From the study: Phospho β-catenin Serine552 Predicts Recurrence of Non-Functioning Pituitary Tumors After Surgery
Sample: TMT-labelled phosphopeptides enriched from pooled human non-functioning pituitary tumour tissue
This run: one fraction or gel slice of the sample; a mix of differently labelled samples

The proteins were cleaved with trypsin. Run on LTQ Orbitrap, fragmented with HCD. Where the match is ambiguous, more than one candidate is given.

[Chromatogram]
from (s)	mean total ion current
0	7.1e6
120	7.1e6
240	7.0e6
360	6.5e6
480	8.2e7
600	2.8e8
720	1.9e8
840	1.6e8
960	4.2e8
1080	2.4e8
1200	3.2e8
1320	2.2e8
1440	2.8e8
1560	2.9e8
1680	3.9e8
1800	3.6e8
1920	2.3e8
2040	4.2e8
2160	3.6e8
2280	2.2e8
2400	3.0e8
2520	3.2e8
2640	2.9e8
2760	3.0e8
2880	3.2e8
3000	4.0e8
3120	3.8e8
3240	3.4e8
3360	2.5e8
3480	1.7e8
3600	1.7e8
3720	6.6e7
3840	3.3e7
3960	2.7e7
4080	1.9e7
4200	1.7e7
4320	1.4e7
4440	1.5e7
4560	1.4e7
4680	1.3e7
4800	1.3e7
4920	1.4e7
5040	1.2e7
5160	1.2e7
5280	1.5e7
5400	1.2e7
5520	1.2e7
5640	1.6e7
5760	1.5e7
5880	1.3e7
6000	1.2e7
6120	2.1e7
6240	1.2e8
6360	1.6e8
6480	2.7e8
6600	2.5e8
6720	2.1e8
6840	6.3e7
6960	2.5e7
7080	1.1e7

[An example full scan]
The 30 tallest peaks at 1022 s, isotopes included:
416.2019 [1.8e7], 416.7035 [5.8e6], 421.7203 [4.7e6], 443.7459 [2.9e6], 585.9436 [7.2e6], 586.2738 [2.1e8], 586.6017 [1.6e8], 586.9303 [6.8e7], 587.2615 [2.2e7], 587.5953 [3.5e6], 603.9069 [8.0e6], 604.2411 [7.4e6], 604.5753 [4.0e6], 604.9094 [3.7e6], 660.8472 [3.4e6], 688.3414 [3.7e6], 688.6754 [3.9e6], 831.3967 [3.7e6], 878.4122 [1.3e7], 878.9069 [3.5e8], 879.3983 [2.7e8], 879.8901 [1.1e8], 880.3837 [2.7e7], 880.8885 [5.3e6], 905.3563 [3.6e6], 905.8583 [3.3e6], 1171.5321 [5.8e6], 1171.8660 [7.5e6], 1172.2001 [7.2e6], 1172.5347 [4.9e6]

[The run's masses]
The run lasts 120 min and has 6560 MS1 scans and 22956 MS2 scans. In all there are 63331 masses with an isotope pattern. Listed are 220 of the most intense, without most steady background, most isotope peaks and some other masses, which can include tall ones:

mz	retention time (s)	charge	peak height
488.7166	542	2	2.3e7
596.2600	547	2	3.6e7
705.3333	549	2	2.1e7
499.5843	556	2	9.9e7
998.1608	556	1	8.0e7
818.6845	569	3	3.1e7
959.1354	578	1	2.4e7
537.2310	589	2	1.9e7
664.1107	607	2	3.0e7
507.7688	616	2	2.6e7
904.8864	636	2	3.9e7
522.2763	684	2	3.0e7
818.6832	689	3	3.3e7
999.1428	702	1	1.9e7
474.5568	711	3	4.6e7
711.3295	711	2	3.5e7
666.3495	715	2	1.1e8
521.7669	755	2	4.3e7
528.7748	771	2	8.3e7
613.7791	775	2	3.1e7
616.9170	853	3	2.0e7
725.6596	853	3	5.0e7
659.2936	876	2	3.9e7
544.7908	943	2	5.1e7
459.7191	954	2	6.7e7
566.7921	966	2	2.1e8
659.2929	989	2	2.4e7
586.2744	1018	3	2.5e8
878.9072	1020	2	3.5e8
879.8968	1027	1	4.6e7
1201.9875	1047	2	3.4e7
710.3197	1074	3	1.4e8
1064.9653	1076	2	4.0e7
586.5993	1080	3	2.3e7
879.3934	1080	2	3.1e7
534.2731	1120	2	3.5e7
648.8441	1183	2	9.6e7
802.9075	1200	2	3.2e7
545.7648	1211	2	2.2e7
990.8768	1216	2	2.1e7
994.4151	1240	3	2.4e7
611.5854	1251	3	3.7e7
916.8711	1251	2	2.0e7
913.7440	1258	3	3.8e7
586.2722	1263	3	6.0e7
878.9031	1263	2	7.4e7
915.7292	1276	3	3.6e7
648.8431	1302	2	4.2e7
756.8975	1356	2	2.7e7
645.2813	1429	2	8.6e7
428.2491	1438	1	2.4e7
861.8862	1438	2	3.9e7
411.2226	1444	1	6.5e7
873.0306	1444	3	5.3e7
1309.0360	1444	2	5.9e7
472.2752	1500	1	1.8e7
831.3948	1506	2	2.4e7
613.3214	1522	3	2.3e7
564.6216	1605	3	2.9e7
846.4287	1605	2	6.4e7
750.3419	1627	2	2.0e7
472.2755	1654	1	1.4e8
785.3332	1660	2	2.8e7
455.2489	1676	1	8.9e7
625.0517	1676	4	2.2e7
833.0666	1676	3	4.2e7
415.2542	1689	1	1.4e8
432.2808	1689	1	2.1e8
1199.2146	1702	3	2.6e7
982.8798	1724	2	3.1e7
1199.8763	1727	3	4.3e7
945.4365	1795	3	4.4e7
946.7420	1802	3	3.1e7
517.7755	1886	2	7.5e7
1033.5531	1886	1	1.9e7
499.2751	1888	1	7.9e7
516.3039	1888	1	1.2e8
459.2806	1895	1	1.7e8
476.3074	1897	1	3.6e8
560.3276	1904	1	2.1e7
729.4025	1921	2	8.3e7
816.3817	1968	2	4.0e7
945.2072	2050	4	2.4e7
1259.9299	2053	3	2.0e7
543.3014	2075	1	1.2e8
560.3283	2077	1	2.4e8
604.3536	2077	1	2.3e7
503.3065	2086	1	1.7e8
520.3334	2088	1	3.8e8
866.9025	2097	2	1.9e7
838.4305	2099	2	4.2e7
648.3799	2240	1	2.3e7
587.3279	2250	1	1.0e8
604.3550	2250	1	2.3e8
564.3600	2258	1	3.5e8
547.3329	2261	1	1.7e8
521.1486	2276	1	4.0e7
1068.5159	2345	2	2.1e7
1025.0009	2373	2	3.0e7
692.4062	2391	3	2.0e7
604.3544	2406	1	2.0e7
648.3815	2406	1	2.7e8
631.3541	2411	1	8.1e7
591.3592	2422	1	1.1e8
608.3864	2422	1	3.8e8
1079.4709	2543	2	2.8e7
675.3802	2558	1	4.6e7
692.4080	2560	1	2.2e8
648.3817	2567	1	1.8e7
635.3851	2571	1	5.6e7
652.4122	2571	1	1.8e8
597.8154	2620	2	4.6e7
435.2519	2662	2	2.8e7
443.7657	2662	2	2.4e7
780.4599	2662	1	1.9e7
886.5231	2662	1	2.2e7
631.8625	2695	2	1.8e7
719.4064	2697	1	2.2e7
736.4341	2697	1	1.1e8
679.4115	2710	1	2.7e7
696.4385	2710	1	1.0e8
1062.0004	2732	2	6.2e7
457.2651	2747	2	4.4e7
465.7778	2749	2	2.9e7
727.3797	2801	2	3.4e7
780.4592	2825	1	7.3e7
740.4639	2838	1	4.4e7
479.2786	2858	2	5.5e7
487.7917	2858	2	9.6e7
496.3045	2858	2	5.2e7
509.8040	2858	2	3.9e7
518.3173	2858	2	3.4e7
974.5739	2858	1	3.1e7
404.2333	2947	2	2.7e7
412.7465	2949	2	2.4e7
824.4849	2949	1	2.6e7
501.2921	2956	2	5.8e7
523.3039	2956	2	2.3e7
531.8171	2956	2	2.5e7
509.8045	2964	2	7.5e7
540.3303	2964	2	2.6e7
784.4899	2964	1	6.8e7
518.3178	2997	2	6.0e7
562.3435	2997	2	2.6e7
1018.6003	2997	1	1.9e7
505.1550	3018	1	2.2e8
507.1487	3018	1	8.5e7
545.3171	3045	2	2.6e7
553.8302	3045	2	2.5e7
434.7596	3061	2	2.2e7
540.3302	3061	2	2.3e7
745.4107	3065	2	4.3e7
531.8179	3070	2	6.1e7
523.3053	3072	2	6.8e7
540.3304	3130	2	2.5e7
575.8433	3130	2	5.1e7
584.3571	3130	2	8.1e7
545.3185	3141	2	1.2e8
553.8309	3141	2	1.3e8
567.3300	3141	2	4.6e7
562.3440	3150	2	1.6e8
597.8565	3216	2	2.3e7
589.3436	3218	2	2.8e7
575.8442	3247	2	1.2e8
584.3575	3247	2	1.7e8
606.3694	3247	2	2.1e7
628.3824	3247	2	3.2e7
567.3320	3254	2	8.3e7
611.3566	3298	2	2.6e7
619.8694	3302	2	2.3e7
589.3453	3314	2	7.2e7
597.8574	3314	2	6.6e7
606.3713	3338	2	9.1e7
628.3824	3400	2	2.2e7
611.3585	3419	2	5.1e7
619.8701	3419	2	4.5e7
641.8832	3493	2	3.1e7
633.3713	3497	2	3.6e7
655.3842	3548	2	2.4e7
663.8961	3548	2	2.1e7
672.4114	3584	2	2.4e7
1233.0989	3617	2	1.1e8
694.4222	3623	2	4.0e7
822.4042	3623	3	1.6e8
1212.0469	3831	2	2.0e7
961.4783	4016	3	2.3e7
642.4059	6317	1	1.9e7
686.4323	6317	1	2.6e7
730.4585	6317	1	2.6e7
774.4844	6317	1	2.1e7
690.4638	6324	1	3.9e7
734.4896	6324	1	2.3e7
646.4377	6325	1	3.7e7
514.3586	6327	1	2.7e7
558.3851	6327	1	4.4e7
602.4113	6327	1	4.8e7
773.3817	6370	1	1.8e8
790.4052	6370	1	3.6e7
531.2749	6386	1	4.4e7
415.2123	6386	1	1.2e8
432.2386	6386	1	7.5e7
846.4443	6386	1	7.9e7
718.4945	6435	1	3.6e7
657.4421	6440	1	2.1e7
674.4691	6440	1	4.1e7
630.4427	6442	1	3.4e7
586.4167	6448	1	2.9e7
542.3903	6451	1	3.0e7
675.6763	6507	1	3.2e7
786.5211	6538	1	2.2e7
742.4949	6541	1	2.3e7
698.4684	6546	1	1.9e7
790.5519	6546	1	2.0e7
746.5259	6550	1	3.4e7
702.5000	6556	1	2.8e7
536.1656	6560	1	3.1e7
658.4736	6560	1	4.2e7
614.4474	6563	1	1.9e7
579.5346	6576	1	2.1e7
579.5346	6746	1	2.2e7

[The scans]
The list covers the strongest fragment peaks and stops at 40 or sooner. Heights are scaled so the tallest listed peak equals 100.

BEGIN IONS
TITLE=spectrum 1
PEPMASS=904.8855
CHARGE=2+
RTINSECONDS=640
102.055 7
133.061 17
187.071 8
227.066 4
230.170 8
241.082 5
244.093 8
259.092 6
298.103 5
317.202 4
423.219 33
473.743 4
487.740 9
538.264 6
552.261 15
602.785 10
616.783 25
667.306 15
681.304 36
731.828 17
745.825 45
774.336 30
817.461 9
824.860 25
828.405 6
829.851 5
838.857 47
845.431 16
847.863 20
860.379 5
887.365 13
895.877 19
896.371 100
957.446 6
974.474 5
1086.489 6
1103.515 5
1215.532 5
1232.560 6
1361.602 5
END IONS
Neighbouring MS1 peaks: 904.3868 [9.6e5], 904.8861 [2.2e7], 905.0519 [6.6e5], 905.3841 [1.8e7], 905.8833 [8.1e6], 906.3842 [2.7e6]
Top hit: [TMT6plex]-SQREDEEEEEGEN
How sure: confident, 99%
Protein: Secretogranin-1 (CHGB, P05060)
Assignments: imm. E = 102.055 | y(1) = 133.061 | int(EG) = 187.071 | intact tag = 230.170 | int(EE-H2O) = 241.082 | y(2)-H2O = 244.093 | int(EE) = 259.092 | b(1) = 317.202 | b(6)²⁺ = 487.740 | b(7)²⁺ = 552.261 | b(8)²⁺ = 616.783 | b(9)²⁺ = 681.304 | b(10)²⁺ = 745.825 | b(11)²⁺ = 774.336 | b(5)-NH3 = 828.405 | b(12)-H2O²⁺ = 829.851 | b(12)²⁺ = 838.857 | b(5) = 845.431 | precursor-H2O²⁺ = 895.877 | precursor-NH3²⁺ = 896.371 | b(6)-NH3 = 957.446 | b(6) = 974.474 | b(7)-NH3 = 1086.489 | b(7) = 1103.515 | b(8)-NH3 = 1215.532 | b(8) = 1232.560 | b(9) = 1361.602

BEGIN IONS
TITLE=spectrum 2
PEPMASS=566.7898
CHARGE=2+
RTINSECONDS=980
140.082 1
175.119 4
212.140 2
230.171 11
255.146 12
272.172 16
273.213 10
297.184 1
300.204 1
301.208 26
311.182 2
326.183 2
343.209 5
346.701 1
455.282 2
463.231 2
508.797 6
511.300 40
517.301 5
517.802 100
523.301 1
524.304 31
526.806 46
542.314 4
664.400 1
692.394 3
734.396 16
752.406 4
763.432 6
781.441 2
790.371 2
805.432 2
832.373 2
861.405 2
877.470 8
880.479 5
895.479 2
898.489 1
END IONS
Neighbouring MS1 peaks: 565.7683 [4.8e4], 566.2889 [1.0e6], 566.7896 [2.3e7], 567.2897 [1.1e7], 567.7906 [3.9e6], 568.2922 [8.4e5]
Top hit: [TMT6plex]-APGS[Phospho]PAAPR
How sure: confident, 99%
Protein: Neural proliferation differentiation and control protein 1 (NPDC1, Q9NQX5)
Assignments: y(1) = 175.119 | intact tag = 230.171 | y(2)-NH3 = 255.146 | y(2) = 272.172 | a(1) = 273.213 | b(1) = 301.208 | y(3)-NH3 = 326.183 | y(3) = 343.209 | b(3) = 455.282 | y(5) = 511.300 | precursor-H3PO4²⁺ = 517.802 | b(4)-H3PO4 = 524.304 | b(6)-H3PO4 = 692.394 | y(8)-H3PO4 = 734.396 | b(7)-H3PO4 = 763.432 | b(6) = 790.371 | y(8) = 832.373 | b(7) = 861.405

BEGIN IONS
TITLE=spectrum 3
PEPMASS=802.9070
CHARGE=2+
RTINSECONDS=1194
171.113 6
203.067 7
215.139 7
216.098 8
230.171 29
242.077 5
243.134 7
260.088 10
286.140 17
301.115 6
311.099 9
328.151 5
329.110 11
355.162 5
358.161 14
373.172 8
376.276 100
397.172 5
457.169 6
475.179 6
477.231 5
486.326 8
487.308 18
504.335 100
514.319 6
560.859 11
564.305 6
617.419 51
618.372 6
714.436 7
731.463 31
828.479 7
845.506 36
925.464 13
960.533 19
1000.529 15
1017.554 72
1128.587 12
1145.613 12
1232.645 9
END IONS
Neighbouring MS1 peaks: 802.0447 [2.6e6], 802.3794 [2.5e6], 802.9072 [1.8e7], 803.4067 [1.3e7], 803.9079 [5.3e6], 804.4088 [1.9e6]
Top hit: IGDSSQGDNNLQK[TMT6plex]
How sure: confident, 99%
Protein: Ubiquitin-protein ligase E3A (UBE3A, Q05086)
Assignments: b(2) = 171.113 | int(DS) = 203.067 | int(SQ) = 216.098 | intact tag = 230.171 | int(GDS-H2O) = 242.077 | int(GDS) = 260.088 | b(3) = 286.140 | int(QGD) = 301.115 | b(4)-H2O = 355.162 | b(4) = 373.172 | y(1) = 376.276 | y(2)-H2O = 486.326 | y(2)-NH3 = 487.308 | y(2) = 504.335 | y(8)-H2O²⁺ = 564.305 | y(3) = 617.419 | y(4)-NH3 = 714.436 | y(4) = 731.463 | y(5)-NH3 = 828.479 | y(5) = 845.506 | y(6) = 960.533 | y(7)-NH3 = 1000.529 | y(7) = 1017.554 | y(8)-NH3 = 1128.587 | y(8) = 1145.613 | y(9) = 1232.645

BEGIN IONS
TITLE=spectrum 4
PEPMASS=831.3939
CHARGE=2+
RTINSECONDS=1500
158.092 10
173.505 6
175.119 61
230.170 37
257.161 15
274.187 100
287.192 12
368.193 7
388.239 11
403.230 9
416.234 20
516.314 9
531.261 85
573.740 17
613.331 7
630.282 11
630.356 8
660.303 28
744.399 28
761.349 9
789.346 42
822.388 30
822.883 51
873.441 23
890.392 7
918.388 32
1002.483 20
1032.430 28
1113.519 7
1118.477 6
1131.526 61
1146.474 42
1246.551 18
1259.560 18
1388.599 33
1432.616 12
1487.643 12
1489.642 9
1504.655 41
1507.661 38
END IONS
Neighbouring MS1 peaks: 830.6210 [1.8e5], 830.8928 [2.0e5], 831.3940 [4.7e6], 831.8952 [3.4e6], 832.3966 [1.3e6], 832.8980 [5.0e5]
Top hit: [TMT6plex]-GEDEEENNLEVR
How sure: confident, 99%
Protein: Dolichyl-diphosphooligosaccharide--protein glycosyltransferase subunit 1 (RPN1, P04843)
Assignments: y(1)-NH3 = 158.092 | y(1) = 175.119 | intact tag = 230.170 | y(2)-NH3 = 257.161 | y(2) = 274.187 | b(1) = 287.192 | a(2) = 388.239 | y(3) = 403.230 | b(2) = 416.234 | y(4) = 516.314 | b(3) = 531.261 | y(5)-NH3 = 613.331 | y(5) = 630.356 | b(4) = 660.303 | y(6) = 744.399 | a(5) = 761.349 | b(5) = 789.346 | precursor-H2O²⁺ = 822.388 | precursor-NH3²⁺ = 822.883 | y(7) = 873.441 | a(6) = 890.392 | b(6) = 918.388 | y(8) = 1002.483 | b(7) = 1032.430 | y(9)-H2O = 1113.519 | a(8) = 1118.477 | y(9) = 1131.526 | b(8) = 1146.474 | y(10) = 1246.551 | b(9) = 1259.560 | b(10) = 1388.599

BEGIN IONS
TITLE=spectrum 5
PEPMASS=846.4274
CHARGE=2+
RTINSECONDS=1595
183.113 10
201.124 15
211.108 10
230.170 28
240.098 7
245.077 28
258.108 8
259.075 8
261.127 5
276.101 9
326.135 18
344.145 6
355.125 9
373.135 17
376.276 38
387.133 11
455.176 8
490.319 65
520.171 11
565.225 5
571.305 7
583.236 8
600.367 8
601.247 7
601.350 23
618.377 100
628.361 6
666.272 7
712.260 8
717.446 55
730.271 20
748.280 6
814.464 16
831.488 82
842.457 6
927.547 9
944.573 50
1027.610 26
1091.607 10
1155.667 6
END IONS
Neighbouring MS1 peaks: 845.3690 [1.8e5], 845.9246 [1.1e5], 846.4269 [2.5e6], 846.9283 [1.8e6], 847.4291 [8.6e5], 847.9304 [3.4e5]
Top hit: EVDEQM[Oxidation]LNVQNK[TMT6plex]
How sure: confident, 99%
Protein: Tubulin beta-4B chain (TUBB4B, P68371) (or a close relative)
Assignments: a(2) = 201.124 | b(2)-H2O = 211.108 | intact tag = 230.170 | int(EQ-H2O) = 240.098 | int(DE) = 245.077 | int(EQ) = 258.108 | int(M[Oxidation]L) = 261.127 | int(QM[Oxidation]) = 276.101 | b(3)-H2O = 326.135 | b(3) = 344.145 | int(DEQ-H2O) = 355.125 | int(DEQ) = 373.135 | y(1) = 376.276 | b(4)-H2O = 455.176 | y(2) = 490.319 | int(DEQM[Oxidation]) = 520.171 | b(5)-H2O = 583.236 | y(3)-H2O = 600.367 | b(5) = 601.247 | y(3)-NH3 = 601.350 | y(3) = 618.377 | y(4) = 717.446 | b(6)-H2O = 730.271 | b(6) = 748.280 | y(5)-NH3 = 814.464 | y(5) = 831.488 | y(6)-NH3 = 927.547 | y(6) = 944.573 | y(7)-CH4SO = 1027.610 | y(7) = 1091.607 | y(8)-CH4SO = 1155.667

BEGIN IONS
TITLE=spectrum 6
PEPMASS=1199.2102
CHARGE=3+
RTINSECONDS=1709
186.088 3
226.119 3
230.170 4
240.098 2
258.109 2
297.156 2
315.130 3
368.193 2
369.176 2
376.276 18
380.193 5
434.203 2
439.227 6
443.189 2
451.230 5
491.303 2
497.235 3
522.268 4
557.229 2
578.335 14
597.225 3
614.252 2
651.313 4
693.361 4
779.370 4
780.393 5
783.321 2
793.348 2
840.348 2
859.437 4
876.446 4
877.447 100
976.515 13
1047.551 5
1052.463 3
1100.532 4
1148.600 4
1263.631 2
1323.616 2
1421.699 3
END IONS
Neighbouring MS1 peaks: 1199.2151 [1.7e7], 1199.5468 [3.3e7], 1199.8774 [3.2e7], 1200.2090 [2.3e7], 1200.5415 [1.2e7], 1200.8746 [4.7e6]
Top hit: NAEQNGPVDGQGDNPGPQAAEQGTDTAVPSDSDK[TMT6plex]
How sure: confident, 99%
Protein: Heat shock 70 kDa protein 4 (HSPA4, P34932)
Assignments: b(2) = 186.088 | int(PQ) = 226.119 | intact tag = 230.170 | int(EQ-H2O) = 240.098 | int(EQ) = 258.109 | int(PQA) = 297.156 | b(3) = 315.130 | int(NGPV) = 368.193 | int(GPVD) = 369.176 | y(1) = 376.276 | int(PGPQ) = 380.193 | y(6)²⁺ = 439.227 | b(4) = 443.189 | int(PGPQA) = 451.230 | y(2) = 491.303 | int(PVDGQ) = 497.235 | int(PGPQAA) = 522.268 | b(5) = 557.229 | y(3) = 578.335 | b(6)-NH3 = 597.225 | b(6) = 614.252 | y(4) = 693.361 | y(5) = 780.393 | b(8)-NH3 = 793.348 | y(6)-H2O = 859.437 | y(6) = 877.447 | y(7) = 976.515 | y(8) = 1047.551 | y(20)²⁺ = 1100.532 | y(9) = 1148.600 | y(10) = 1263.631 | y(12) = 1421.699

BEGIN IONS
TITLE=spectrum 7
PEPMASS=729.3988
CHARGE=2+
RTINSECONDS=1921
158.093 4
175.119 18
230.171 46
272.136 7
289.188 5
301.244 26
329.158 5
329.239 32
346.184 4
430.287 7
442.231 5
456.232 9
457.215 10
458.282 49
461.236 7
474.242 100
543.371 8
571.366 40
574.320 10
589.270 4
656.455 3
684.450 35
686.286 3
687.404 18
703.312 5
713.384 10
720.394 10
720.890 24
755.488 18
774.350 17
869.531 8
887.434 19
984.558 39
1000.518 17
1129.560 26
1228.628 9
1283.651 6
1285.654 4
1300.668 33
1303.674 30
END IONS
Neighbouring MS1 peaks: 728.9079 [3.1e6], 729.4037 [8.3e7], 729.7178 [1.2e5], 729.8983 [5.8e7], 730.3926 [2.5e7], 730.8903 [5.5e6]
Top hit: [TMT6plex]-VEIIANDQGNR
How sure: fairly confident, 85%
Other possibilities: [TMT6plex]-VEILANDQGNR (doubtful, 10%)
Leucine and isoleucine cannot be told apart here.
Protein: Heat shock cognate 71 kDa protein (HSPA8, P11142) (or a close relative)
Assignments, taking the likeliest candidate: y(1)-NH3 = 158.093 | y(1) = 175.119 | intact tag = 230.171 | y(2)-NH3 = 272.136 | a(1) = 301.244 | y(3)-NH3 = 329.158 | b(1) = 329.239 | y(3) = 346.184 | a(2) = 430.287 | y(4)-H2O = 456.232 | y(4)-NH3 = 457.215 | b(2) = 458.282 | y(4) = 474.242 | a(3) = 543.371 | b(3) = 571.366 | y(5) = 589.270 | a(4) = 656.455 | b(4) = 684.450 | y(6)-NH3 = 686.286 | y(6) = 703.312 | precursor-H2O²⁺ = 720.394 | precursor-NH3²⁺ = 720.890 | b(5) = 755.488 | y(7) = 774.350 | b(6) = 869.531 | y(8) = 887.434 | b(7) = 984.558 | y(9) = 1000.518 | y(10) = 1129.560

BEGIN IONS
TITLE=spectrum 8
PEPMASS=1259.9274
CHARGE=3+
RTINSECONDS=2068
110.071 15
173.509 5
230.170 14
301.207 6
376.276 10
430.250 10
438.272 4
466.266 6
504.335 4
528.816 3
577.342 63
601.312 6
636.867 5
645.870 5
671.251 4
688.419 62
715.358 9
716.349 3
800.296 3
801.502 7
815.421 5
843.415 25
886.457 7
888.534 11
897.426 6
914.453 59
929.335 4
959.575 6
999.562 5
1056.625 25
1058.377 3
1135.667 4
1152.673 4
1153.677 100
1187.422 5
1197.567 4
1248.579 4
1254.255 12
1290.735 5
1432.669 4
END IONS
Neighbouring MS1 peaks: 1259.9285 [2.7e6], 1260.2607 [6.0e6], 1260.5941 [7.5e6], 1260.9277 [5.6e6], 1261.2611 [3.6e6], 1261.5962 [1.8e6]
Top hit: [TMT6plex]-AEGNNQAPGEEEEEEEEATNTHPPASLPSQK[TMT6plex]
How sure: confident, 99%
Protein: Chromogranin-A (CHGA, P10645)
Assignments: imm. H = 110.071 | intact tag = 230.170 | b(1) = 301.207 | y(1) = 376.276 | b(2) = 430.250 | int(PPASL) = 466.266 | y(2) = 504.335 | y(8)²⁺ = 528.816 | y(9)²⁺ = 577.342 | b(4) = 601.312 | y(10)-H2O²⁺ = 636.867 | y(10)²⁺ = 645.870 | int(PGEEEE) = 671.251 | y(4) = 688.419 | b(5) = 715.358 | y(5) = 801.502 | a(6) = 815.421 | b(6) = 843.415 | a(7) = 886.457 | y(6) = 888.534 | b(7)-NH3 = 897.426 | b(7) = 914.453 | y(7) = 959.575 | y(8) = 1056.625 | y(9)-H2O = 1135.667 | y(9) = 1153.677 | b(10) = 1197.567 | precursor-NH3³⁺ = 1254.255 | y(10) = 1290.735 | y(24)²⁺ = 1432.669

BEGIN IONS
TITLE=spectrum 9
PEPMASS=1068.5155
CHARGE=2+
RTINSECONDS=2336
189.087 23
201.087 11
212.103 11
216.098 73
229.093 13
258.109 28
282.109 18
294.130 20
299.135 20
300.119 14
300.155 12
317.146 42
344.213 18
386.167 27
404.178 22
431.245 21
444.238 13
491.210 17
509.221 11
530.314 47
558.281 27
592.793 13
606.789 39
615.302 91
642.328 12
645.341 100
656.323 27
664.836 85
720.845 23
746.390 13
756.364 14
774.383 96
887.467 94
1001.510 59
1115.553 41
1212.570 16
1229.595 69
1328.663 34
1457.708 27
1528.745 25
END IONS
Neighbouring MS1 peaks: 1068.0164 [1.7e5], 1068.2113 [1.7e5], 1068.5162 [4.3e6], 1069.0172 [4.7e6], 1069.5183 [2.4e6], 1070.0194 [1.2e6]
Top hit: [TMT6plex]-NSVDELNNNVEAVSQTSS
How sure: confident, 99%
Protein: Fibrinogen beta chain (FGB, P02675)
Assignments: int(TS) = 189.087 | int(EA) = 201.087 | int(SQ) = 216.098 | int(NN) = 229.093 | y(3) = 294.130 | int(SQT-H2O) = 299.135 | int(VEA) = 300.155 | int(SQT) = 317.146 | b(1) = 344.213 | y(4)-H2O = 404.178 | b(2) = 431.245 | y(5)-H2O = 491.210 | y(5) = 509.221 | b(3) = 530.314 | b(4) = 645.341 | a(5) = 746.390 | b(5) = 774.383 | b(6) = 887.467 | b(7) = 1001.510 | b(8) = 1115.553 | b(9)-NH3 = 1212.570 | b(9) = 1229.595 | b(10) = 1328.663 | b(11) = 1457.708 | b(12) = 1528.745

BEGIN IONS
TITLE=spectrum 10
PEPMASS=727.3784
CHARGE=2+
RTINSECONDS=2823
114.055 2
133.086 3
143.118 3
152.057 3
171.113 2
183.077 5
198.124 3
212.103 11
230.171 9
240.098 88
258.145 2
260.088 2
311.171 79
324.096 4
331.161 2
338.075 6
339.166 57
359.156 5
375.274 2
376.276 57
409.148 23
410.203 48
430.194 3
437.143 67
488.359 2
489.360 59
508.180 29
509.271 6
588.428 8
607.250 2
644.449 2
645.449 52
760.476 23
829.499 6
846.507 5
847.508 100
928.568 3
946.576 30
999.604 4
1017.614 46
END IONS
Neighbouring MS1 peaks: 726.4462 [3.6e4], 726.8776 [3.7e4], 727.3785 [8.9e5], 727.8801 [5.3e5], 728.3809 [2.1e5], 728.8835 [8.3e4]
Top hit: [Acetyl]-AS[Phospho]GVAVSDGVIK[TMT6plex]
How sure: confident, 99%
Protein: Cofilin-1 (CFL1, P23528)
Assignments: b(1) = 114.055 | int(VA-CO) = 143.118 | int(VA) = 171.113 | b(2)-H3PO4 = 183.077 | intact tag = 230.171 | b(3)-H3PO4 = 240.098 | int(AVS) = 258.145 | int(SDG) = 260.088 | int(S[Phospho]GV) = 324.096 | b(3) = 338.075 | b(4)-H3PO4 = 339.166 | int(VSDG) = 359.156 | y(1) = 376.276 | a(4) = 409.148 | b(5)-H3PO4 = 410.203 | b(4) = 437.143 | y(2) = 489.360 | b(5) = 508.180 | b(6)-H3PO4 = 509.271 | y(3) = 588.428 | b(6) = 607.250 | y(4) = 645.449 | y(5) = 760.476 | y(6)-H2O = 829.499 | y(6) = 847.508 | y(7)-H2O = 928.568 | y(7) = 946.576 | y(8)-H2O = 999.604 | y(8) = 1017.614

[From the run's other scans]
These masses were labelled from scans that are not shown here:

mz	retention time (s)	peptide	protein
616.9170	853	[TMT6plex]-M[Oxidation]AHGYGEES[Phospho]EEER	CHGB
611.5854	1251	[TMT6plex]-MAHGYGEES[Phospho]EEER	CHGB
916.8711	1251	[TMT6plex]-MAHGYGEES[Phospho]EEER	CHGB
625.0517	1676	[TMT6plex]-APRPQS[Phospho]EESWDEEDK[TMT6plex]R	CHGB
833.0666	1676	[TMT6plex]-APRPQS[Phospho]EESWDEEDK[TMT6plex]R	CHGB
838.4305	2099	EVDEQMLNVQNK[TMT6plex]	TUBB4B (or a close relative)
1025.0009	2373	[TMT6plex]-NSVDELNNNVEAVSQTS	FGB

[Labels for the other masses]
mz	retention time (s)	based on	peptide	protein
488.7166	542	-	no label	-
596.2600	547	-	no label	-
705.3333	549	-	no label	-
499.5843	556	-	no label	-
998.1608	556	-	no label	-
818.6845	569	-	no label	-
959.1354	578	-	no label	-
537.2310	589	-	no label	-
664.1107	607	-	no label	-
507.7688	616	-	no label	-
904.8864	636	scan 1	[TMT6plex]-SQREDEEEEEGEN	CHGB
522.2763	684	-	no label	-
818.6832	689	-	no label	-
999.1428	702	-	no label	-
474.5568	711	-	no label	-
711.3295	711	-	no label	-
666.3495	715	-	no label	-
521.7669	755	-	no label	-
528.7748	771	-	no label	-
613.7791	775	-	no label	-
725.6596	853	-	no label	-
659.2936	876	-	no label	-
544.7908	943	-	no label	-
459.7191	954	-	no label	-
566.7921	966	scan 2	[TMT6plex]-APGS[Phospho]PAAPR	NPDC1
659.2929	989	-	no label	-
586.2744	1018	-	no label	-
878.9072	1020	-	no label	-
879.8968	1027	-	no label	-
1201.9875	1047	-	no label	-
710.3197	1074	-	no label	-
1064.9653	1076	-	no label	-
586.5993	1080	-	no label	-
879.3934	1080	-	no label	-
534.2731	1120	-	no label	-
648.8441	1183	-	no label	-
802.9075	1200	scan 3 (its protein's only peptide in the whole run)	IGDSSQGDNNLQK[TMT6plex]	UBE3A (rests on one peptide)
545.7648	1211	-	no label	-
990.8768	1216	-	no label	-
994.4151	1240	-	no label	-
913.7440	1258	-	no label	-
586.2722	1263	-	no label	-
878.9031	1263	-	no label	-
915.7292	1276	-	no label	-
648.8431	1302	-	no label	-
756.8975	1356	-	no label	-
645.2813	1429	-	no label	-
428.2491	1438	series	probably a PEG-type polymer or detergent, one of a series 44.026 Da apart in neutral mass	-
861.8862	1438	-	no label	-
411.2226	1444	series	probably a PEG-type polymer or detergent, one of a series 44.026 Da apart in neutral mass	-
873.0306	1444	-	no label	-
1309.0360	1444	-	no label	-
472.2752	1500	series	probably a PEG-type polymer or detergent, one of a series 44.026 Da apart in neutral mass	-
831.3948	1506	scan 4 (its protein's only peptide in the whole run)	[TMT6plex]-GEDEEENNLEVR	RPN1 (rests on one peptide)
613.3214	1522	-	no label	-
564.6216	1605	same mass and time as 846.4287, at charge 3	EVDEQM[Oxidation]LNVQNK[TMT6plex]	TUBB4B (or a close relative)
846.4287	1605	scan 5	EVDEQM[Oxidation]LNVQNK[TMT6plex]	TUBB4B (or a close relative)
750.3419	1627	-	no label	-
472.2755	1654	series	probably a PEG-type polymer or detergent, one of a series 44.026 Da apart in neutral mass	-
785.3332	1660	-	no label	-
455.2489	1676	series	probably a PEG-type polymer or detergent, one of a series 44.026 Da apart in neutral mass	-
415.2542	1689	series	probably a PEG-type polymer or detergent, one of a series 44.026 Da apart in neutral mass	-
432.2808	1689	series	probably a PEG-type polymer or detergent, one of a series 44.026 Da apart in neutral mass	-
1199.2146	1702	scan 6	NAEQNGPVDGQGDNPGPQAAEQGTDTAVPSDSDK[TMT6plex]	HSPA4
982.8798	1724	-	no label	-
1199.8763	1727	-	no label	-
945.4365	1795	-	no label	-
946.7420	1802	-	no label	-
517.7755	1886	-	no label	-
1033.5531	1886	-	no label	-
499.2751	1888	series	probably a PEG-type polymer or detergent, one of a series 44.026 Da apart in neutral mass	-
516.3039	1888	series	probably a PEG-type polymer or detergent, one of a series 44.026 Da apart in neutral mass	-
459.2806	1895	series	probably a PEG-type polymer or detergent, one of a series 44.026 Da apart in neutral mass	-
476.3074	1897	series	probably a PEG-type polymer or detergent, one of a series 44.026 Da apart in neutral mass	-
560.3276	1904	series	probably a PEG-type polymer or detergent, one of a series 44.026 Da apart in neutral mass	-
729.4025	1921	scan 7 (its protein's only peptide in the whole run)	[TMT6plex]-VEIIANDQGNR	HSPA8 (or a close relative) (rests on one peptide)
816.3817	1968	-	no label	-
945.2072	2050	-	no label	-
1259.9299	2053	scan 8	[TMT6plex]-AEGNNQAPGEEEEEEEEATNTHPPASLPSQK[TMT6plex]	CHGA
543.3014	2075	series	probably a PEG-type polymer or detergent, one of a series 44.026 Da apart in neutral mass	-
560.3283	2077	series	probably a PEG-type polymer or detergent, one of a series 44.026 Da apart in neutral mass	-
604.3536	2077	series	probably a PEG-type polymer or detergent, one of a series 44.026 Da apart in neutral mass	-
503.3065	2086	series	probably a PEG-type polymer or detergent, one of a series 44.026 Da apart in neutral mass	-
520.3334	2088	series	probably a PEG-type polymer or detergent, one of a series 44.026 Da apart in neutral mass	-
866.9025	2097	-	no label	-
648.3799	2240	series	probably a PEG-type polymer or detergent, one of a series 44.026 Da apart in neutral mass	-
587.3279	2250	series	probably a PEG-type polymer or detergent, one of a series 44.026 Da apart in neutral mass	-
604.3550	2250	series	probably a PEG-type polymer or detergent, one of a series 44.026 Da apart in neutral mass	-
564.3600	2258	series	probably a PEG-type polymer or detergent, one of a series 44.026 Da apart in neutral mass	-
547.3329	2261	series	probably a PEG-type polymer or detergent, one of a series 44.026 Da apart in neutral mass	-
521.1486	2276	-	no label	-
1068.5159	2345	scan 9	[TMT6plex]-NSVDELNNNVEAVSQTSS	FGB
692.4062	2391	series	probably a PEG-type polymer or detergent, one of a series 44.026 Da apart in neutral mass	-
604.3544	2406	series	probably a PEG-type polymer or detergent, one of a series 44.026 Da apart in neutral mass	-
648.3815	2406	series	probably a PEG-type polymer or detergent, one of a series 44.026 Da apart in neutral mass	-
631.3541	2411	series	probably a PEG-type polymer or detergent, one of a series 44.026 Da apart in neutral mass	-
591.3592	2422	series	probably a PEG-type polymer or detergent, one of a series 44.026 Da apart in neutral mass	-
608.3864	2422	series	probably a PEG-type polymer or detergent, one of a series 44.026 Da apart in neutral mass	-
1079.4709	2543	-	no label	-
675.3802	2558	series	probably a PEG-type polymer or detergent, one of a series 44.026 Da apart in neutral mass	-
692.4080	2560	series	probably a PEG-type polymer or detergent, one of a series 44.026 Da apart in neutral mass	-
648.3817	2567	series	probably a PEG-type polymer or detergent, one of a series 44.026 Da apart in neutral mass	-
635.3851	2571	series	probably a PEG-type polymer or detergent, one of a series 44.026 Da apart in neutral mass	-
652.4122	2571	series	probably a PEG-type polymer or detergent, one of a series 44.026 Da apart in neutral mass	-
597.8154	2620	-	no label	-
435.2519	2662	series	probably a PEG-type polymer or detergent, one of a series 44.026 Da apart in neutral mass	-
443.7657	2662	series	probably a PEG-type polymer or detergent, one of a series 44.026 Da apart in neutral mass	-
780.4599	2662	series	probably a PEG-type polymer or detergent, one of a series 44.026 Da apart in neutral mass	-
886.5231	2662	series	probably a PEG-type polymer or detergent, one of a series 44.026 Da apart in neutral mass	-
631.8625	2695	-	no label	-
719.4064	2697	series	probably a PEG-type polymer or detergent, one of a series 44.026 Da apart in neutral mass	-
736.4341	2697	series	probably a PEG-type polymer or detergent, one of a series 44.026 Da apart in neutral mass	-
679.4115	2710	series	probably a PEG-type polymer or detergent, one of a series 44.026 Da apart in neutral mass	-
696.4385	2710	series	probably a PEG-type polymer or detergent, one of a series 44.026 Da apart in neutral mass	-
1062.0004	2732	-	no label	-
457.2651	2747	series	probably a PEG-type polymer or detergent, one of a series 44.026 Da apart in neutral mass	-
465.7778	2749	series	probably a PEG-type polymer or detergent, one of a series 44.026 Da apart in neutral mass	-
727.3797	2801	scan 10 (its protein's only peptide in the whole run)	[Acetyl]-AS[Phospho]GVAVSDGVIK[TMT6plex]	CFL1 (rests on one peptide)
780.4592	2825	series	probably a PEG-type polymer or detergent, one of a series 44.026 Da apart in neutral mass	-
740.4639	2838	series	probably a PEG-type polymer or detergent, one of a series 44.026 Da apart in neutral mass	-
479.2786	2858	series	probably a PEG-type polymer or detergent, one of a series 44.026 Da apart in neutral mass	-
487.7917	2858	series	probably a PEG-type polymer or detergent, one of a series 44.026 Da apart in neutral mass	-
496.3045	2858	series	probably a PEG-type polymer or detergent, one of a series 44.026 Da apart in neutral mass	-
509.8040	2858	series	probably a PEG-type polymer or detergent, one of a series 44.026 Da apart in neutral mass	-
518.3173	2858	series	probably a PEG-type polymer or detergent, one of a series 44.026 Da apart in neutral mass	-
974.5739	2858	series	probably a PEG-type polymer or detergent, one of a series 44.026 Da apart in neutral mass	-
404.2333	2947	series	probably a PEG-type polymer or detergent, one of a series 44.026 Da apart in neutral mass	-
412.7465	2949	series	probably a PEG-type polymer or detergent, one of a series 44.026 Da apart in neutral mass	-
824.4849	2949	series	probably a PEG-type polymer or detergent, one of a series 44.026 Da apart in neutral mass	-
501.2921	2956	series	probably a PEG-type polymer or detergent, one of a series 44.026 Da apart in neutral mass	-
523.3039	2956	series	probably a PEG-type polymer or detergent, one of a series 44.026 Da apart in neutral mass	-
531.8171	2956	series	probably a PEG-type polymer or detergent, one of a series 44.026 Da apart in neutral mass	-
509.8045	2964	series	probably a PEG-type polymer or detergent, one of a series 44.026 Da apart in neutral mass	-
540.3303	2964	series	probably a PEG-type polymer or detergent, one of a series 44.026 Da apart in neutral mass	-
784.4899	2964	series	probably a PEG-type polymer or detergent, one of a series 44.026 Da apart in neutral mass	-
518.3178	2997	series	probably a PEG-type polymer or detergent, one of a series 44.026 Da apart in neutral mass	-
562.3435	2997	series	probably a PEG-type polymer or detergent, one of a series 44.026 Da apart in neutral mass	-
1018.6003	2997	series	probably a PEG-type polymer or detergent, one of a series 44.026 Da apart in neutral mass	-
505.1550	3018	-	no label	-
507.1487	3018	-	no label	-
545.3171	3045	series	probably a PEG-type polymer or detergent, one of a series 44.026 Da apart in neutral mass	-
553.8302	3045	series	probably a PEG-type polymer or detergent, one of a series 44.026 Da apart in neutral mass	-
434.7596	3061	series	probably a PEG-type polymer or detergent, one of a series 44.026 Da apart in neutral mass	-
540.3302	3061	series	probably a PEG-type polymer or detergent, one of a series 44.026 Da apart in neutral mass	-
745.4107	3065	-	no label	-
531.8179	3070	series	probably a PEG-type polymer or detergent, one of a series 44.026 Da apart in neutral mass	-
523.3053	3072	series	probably a PEG-type polymer or detergent, one of a series 44.026 Da apart in neutral mass	-
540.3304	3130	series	probably a PEG-type polymer or detergent, one of a series 44.026 Da apart in neutral mass	-
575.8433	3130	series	probably a PEG-type polymer or detergent, one of a series 44.026 Da apart in neutral mass	-
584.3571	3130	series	probably a PEG-type polymer or detergent, one of a series 44.026 Da apart in neutral mass	-
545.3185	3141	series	probably a PEG-type polymer or detergent, one of a series 44.026 Da apart in neutral mass	-
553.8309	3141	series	probably a PEG-type polymer or detergent, one of a series 44.026 Da apart in neutral mass	-
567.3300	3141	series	probably a PEG-type polymer or detergent, one of a series 44.026 Da apart in neutral mass	-
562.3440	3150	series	probably a PEG-type polymer or detergent, one of a series 44.026 Da apart in neutral mass	-
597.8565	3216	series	probably a PEG-type polymer or detergent, one of a series 44.026 Da apart in neutral mass	-
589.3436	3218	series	probably a PEG-type polymer or detergent, one of a series 44.026 Da apart in neutral mass	-
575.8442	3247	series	probably a PEG-type polymer or detergent, one of a series 44.026 Da apart in neutral mass	-
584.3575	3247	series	probably a PEG-type polymer or detergent, one of a series 44.026 Da apart in neutral mass	-
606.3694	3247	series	probably a PEG-type polymer or detergent, one of a series 44.026 Da apart in neutral mass	-
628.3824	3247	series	probably a PEG-type polymer or detergent, one of a series 44.026 Da apart in neutral mass	-
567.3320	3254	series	probably a PEG-type polymer or detergent, one of a series 44.026 Da apart in neutral mass	-
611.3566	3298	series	probably a PEG-type polymer or detergent, one of a series 44.026 Da apart in neutral mass	-
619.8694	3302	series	probably a PEG-type polymer or detergent, one of a series 44.026 Da apart in neutral mass	-
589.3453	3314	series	probably a PEG-type polymer or detergent, one of a series 44.026 Da apart in neutral mass	-
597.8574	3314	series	probably a PEG-type polymer or detergent, one of a series 44.026 Da apart in neutral mass	-
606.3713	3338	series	probably a PEG-type polymer or detergent, one of a series 44.026 Da apart in neutral mass	-
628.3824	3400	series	probably a PEG-type polymer or detergent, one of a series 44.026 Da apart in neutral mass	-
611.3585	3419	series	probably a PEG-type polymer or detergent, one of a series 44.026 Da apart in neutral mass	-
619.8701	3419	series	probably a PEG-type polymer or detergent, one of a series 44.026 Da apart in neutral mass	-
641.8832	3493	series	probably a PEG-type polymer or detergent, one of a series 44.026 Da apart in neutral mass	-
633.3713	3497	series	probably a PEG-type polymer or detergent, one of a series 44.026 Da apart in neutral mass	-
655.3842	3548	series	probably a PEG-type polymer or detergent, one of a series 44.026 Da apart in neutral mass	-
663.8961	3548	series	probably a PEG-type polymer or detergent, one of a series 44.026 Da apart in neutral mass	-
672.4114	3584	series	probably a PEG-type polymer or detergent, one of a series 44.026 Da apart in neutral mass	-
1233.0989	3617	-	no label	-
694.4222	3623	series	probably a PEG-type polymer or detergent, one of a series 44.026 Da apart in neutral mass	-
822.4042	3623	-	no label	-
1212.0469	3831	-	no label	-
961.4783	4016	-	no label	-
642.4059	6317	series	probably a PEG-type polymer or detergent, one of a series 44.026 Da apart in neutral mass	-
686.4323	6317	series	probably a PEG-type polymer or detergent, one of a series 44.026 Da apart in neutral mass	-
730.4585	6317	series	probably a PEG-type polymer or detergent, one of a series 44.026 Da apart in neutral mass	-
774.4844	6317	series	probably a PEG-type polymer or detergent, one of a series 44.026 Da apart in neutral mass	-
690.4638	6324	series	probably a PEG-type polymer or detergent, one of a series 44.026 Da apart in neutral mass	-
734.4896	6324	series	probably a PEG-type polymer or detergent, one of a series 44.026 Da apart in neutral mass	-
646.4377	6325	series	probably a PEG-type polymer or detergent, one of a series 44.026 Da apart in neutral mass	-
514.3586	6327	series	probably a PEG-type polymer or detergent, one of a series 44.026 Da apart in neutral mass	-
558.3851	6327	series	probably a PEG-type polymer or detergent, one of a series 44.026 Da apart in neutral mass	-
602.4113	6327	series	probably a PEG-type polymer or detergent, one of a series 44.026 Da apart in neutral mass	-
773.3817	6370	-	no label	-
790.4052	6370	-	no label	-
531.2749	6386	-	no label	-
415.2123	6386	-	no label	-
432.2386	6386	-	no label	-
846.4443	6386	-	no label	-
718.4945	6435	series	probably a PEG-type polymer or detergent, one of a series 44.026 Da apart in neutral mass	-
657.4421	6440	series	probably a PEG-type polymer or detergent, one of a series 44.026 Da apart in neutral mass	-
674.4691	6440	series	probably a PEG-type polymer or detergent, one of a series 44.026 Da apart in neutral mass	-
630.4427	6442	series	probably a PEG-type polymer or detergent, one of a series 44.026 Da apart in neutral mass	-
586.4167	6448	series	probably a PEG-type polymer or detergent, one of a series 44.026 Da apart in neutral mass	-
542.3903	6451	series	probably a PEG-type polymer or detergent, one of a series 44.026 Da apart in neutral mass	-
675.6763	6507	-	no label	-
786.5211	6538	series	probably a PEG-type polymer or detergent, one of a series 44.026 Da apart in neutral mass	-
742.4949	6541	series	probably a PEG-type polymer or detergent, one of a series 44.026 Da apart in neutral mass	-
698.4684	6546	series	probably a PEG-type polymer or detergent, one of a series 44.026 Da apart in neutral mass	-
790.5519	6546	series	probably a PEG-type polymer or detergent, one of a series 44.026 Da apart in neutral mass	-
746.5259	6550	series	probably a PEG-type polymer or detergent, one of a series 44.026 Da apart in neutral mass	-
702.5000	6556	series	probably a PEG-type polymer or detergent, one of a series 44.026 Da apart in neutral mass	-
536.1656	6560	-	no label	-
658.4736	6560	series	probably a PEG-type polymer or detergent, one of a series 44.026 Da apart in neutral mass	-
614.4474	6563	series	probably a PEG-type polymer or detergent, one of a series 44.026 Da apart in neutral mass	-
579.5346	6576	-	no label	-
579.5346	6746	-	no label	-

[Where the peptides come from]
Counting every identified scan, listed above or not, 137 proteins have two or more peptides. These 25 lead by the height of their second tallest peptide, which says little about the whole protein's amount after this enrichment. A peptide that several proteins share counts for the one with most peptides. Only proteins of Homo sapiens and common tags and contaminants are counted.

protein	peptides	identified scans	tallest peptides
Secretogranin-1 (CHGB, P05060)	29	70	4.2e7 3.9e7 3.7e7
Fibrinogen beta chain (FGB, P02675)	7	11	3.0e7 2.1e7 1.2e7
Chromogranin-A (CHGA, P10645)	17	46	3.1e7 2.0e7 1.2e7
Albumin (ALB, P02768)	10	23	1.5e7 1.1e7 5.4e6
Tubulin beta-4B chain (TUBB4B, P68371) (or a close relative)	4	12	6.4e7 5.9e6 2.5e6
60 kDa heat shock protein, mitochondrial (HSPD1, P10809)	4	4	1.0e7 4.9e6 9.6e5
14-3-3 protein epsilon (YWHAE, P62258)	5	12	7.6e6 4.7e6 4.0e5
Rab GDP dissociation inhibitor alpha (GDI1, P31150)	3	6	1.5e7 4.6e6 5.3e5
Transformer-2 protein homolog alpha (TRA2A, Q13595)	4	4	5.4e6 4.6e6 7.6e5
Pro-opiomelanocortin (POMC, P01189)	5	15	1.4e7 4.5e6 1.2e6
Transcriptional activator protein Pur-alpha (PURA, Q00577)	6	9	7.0e6 2.8e6 1.7e6
Secretogranin-2 (SCG2, P13521)	7	10	2.9e6 2.4e6 2.8e5
Nuclear ubiquitous casein and cyclin-dependent kinase substrate 1 (NUCKS1, Q9H1E3)	9	17	2.4e6 2.1e6 1.2e6
Vinculin (VCL, P18206)	2	3	4.1e6 1.8e6
Microtubule-associated protein 1B (MAP1B, P46821)	9	17	2.0e6 1.6e6 1.1e6
Heat shock protein HSP 90-alpha (HSP90AA1, P07900)	2	3	2.0e6 1.5e6
Microtubule-associated protein 2 (MAP2, P11137)	3	4	7.1e6 1.3e6 6.1e5
14-3-3 protein eta (YWHAH, Q04917)	3	3	1.8e6 1.3e6 2.0e5
Eukaryotic translation initiation factor 2 subunit 2 (EIF2S2, P20042)	2	9	4.9e6 1.2e6
Transcriptional regulator protein Pur-beta (PURB, Q96QR8)	4	5	4.6e6 1.2e6 6.9e5
Kininogen-1 (KNG1, P01042)	2	4	5.2e6 1.2e6
Serine/arginine repetitive matrix protein 2 (SRRM2, Q9UQ35)	21	28	3.7e6 1.1e6 1.1e6
Serine/arginine repetitive matrix protein 1 (SRRM1, Q8IYB3)	5	7	1.3e6 1.1e6 3.6e5
Nucleolin (NCL, P19338)	4	4	1.5e6 1.1e6 1.1e6
Neural proliferation differentiation and control protein 1 (NPDC1, Q9NQX5)	2	4	2.1e8 1.1e6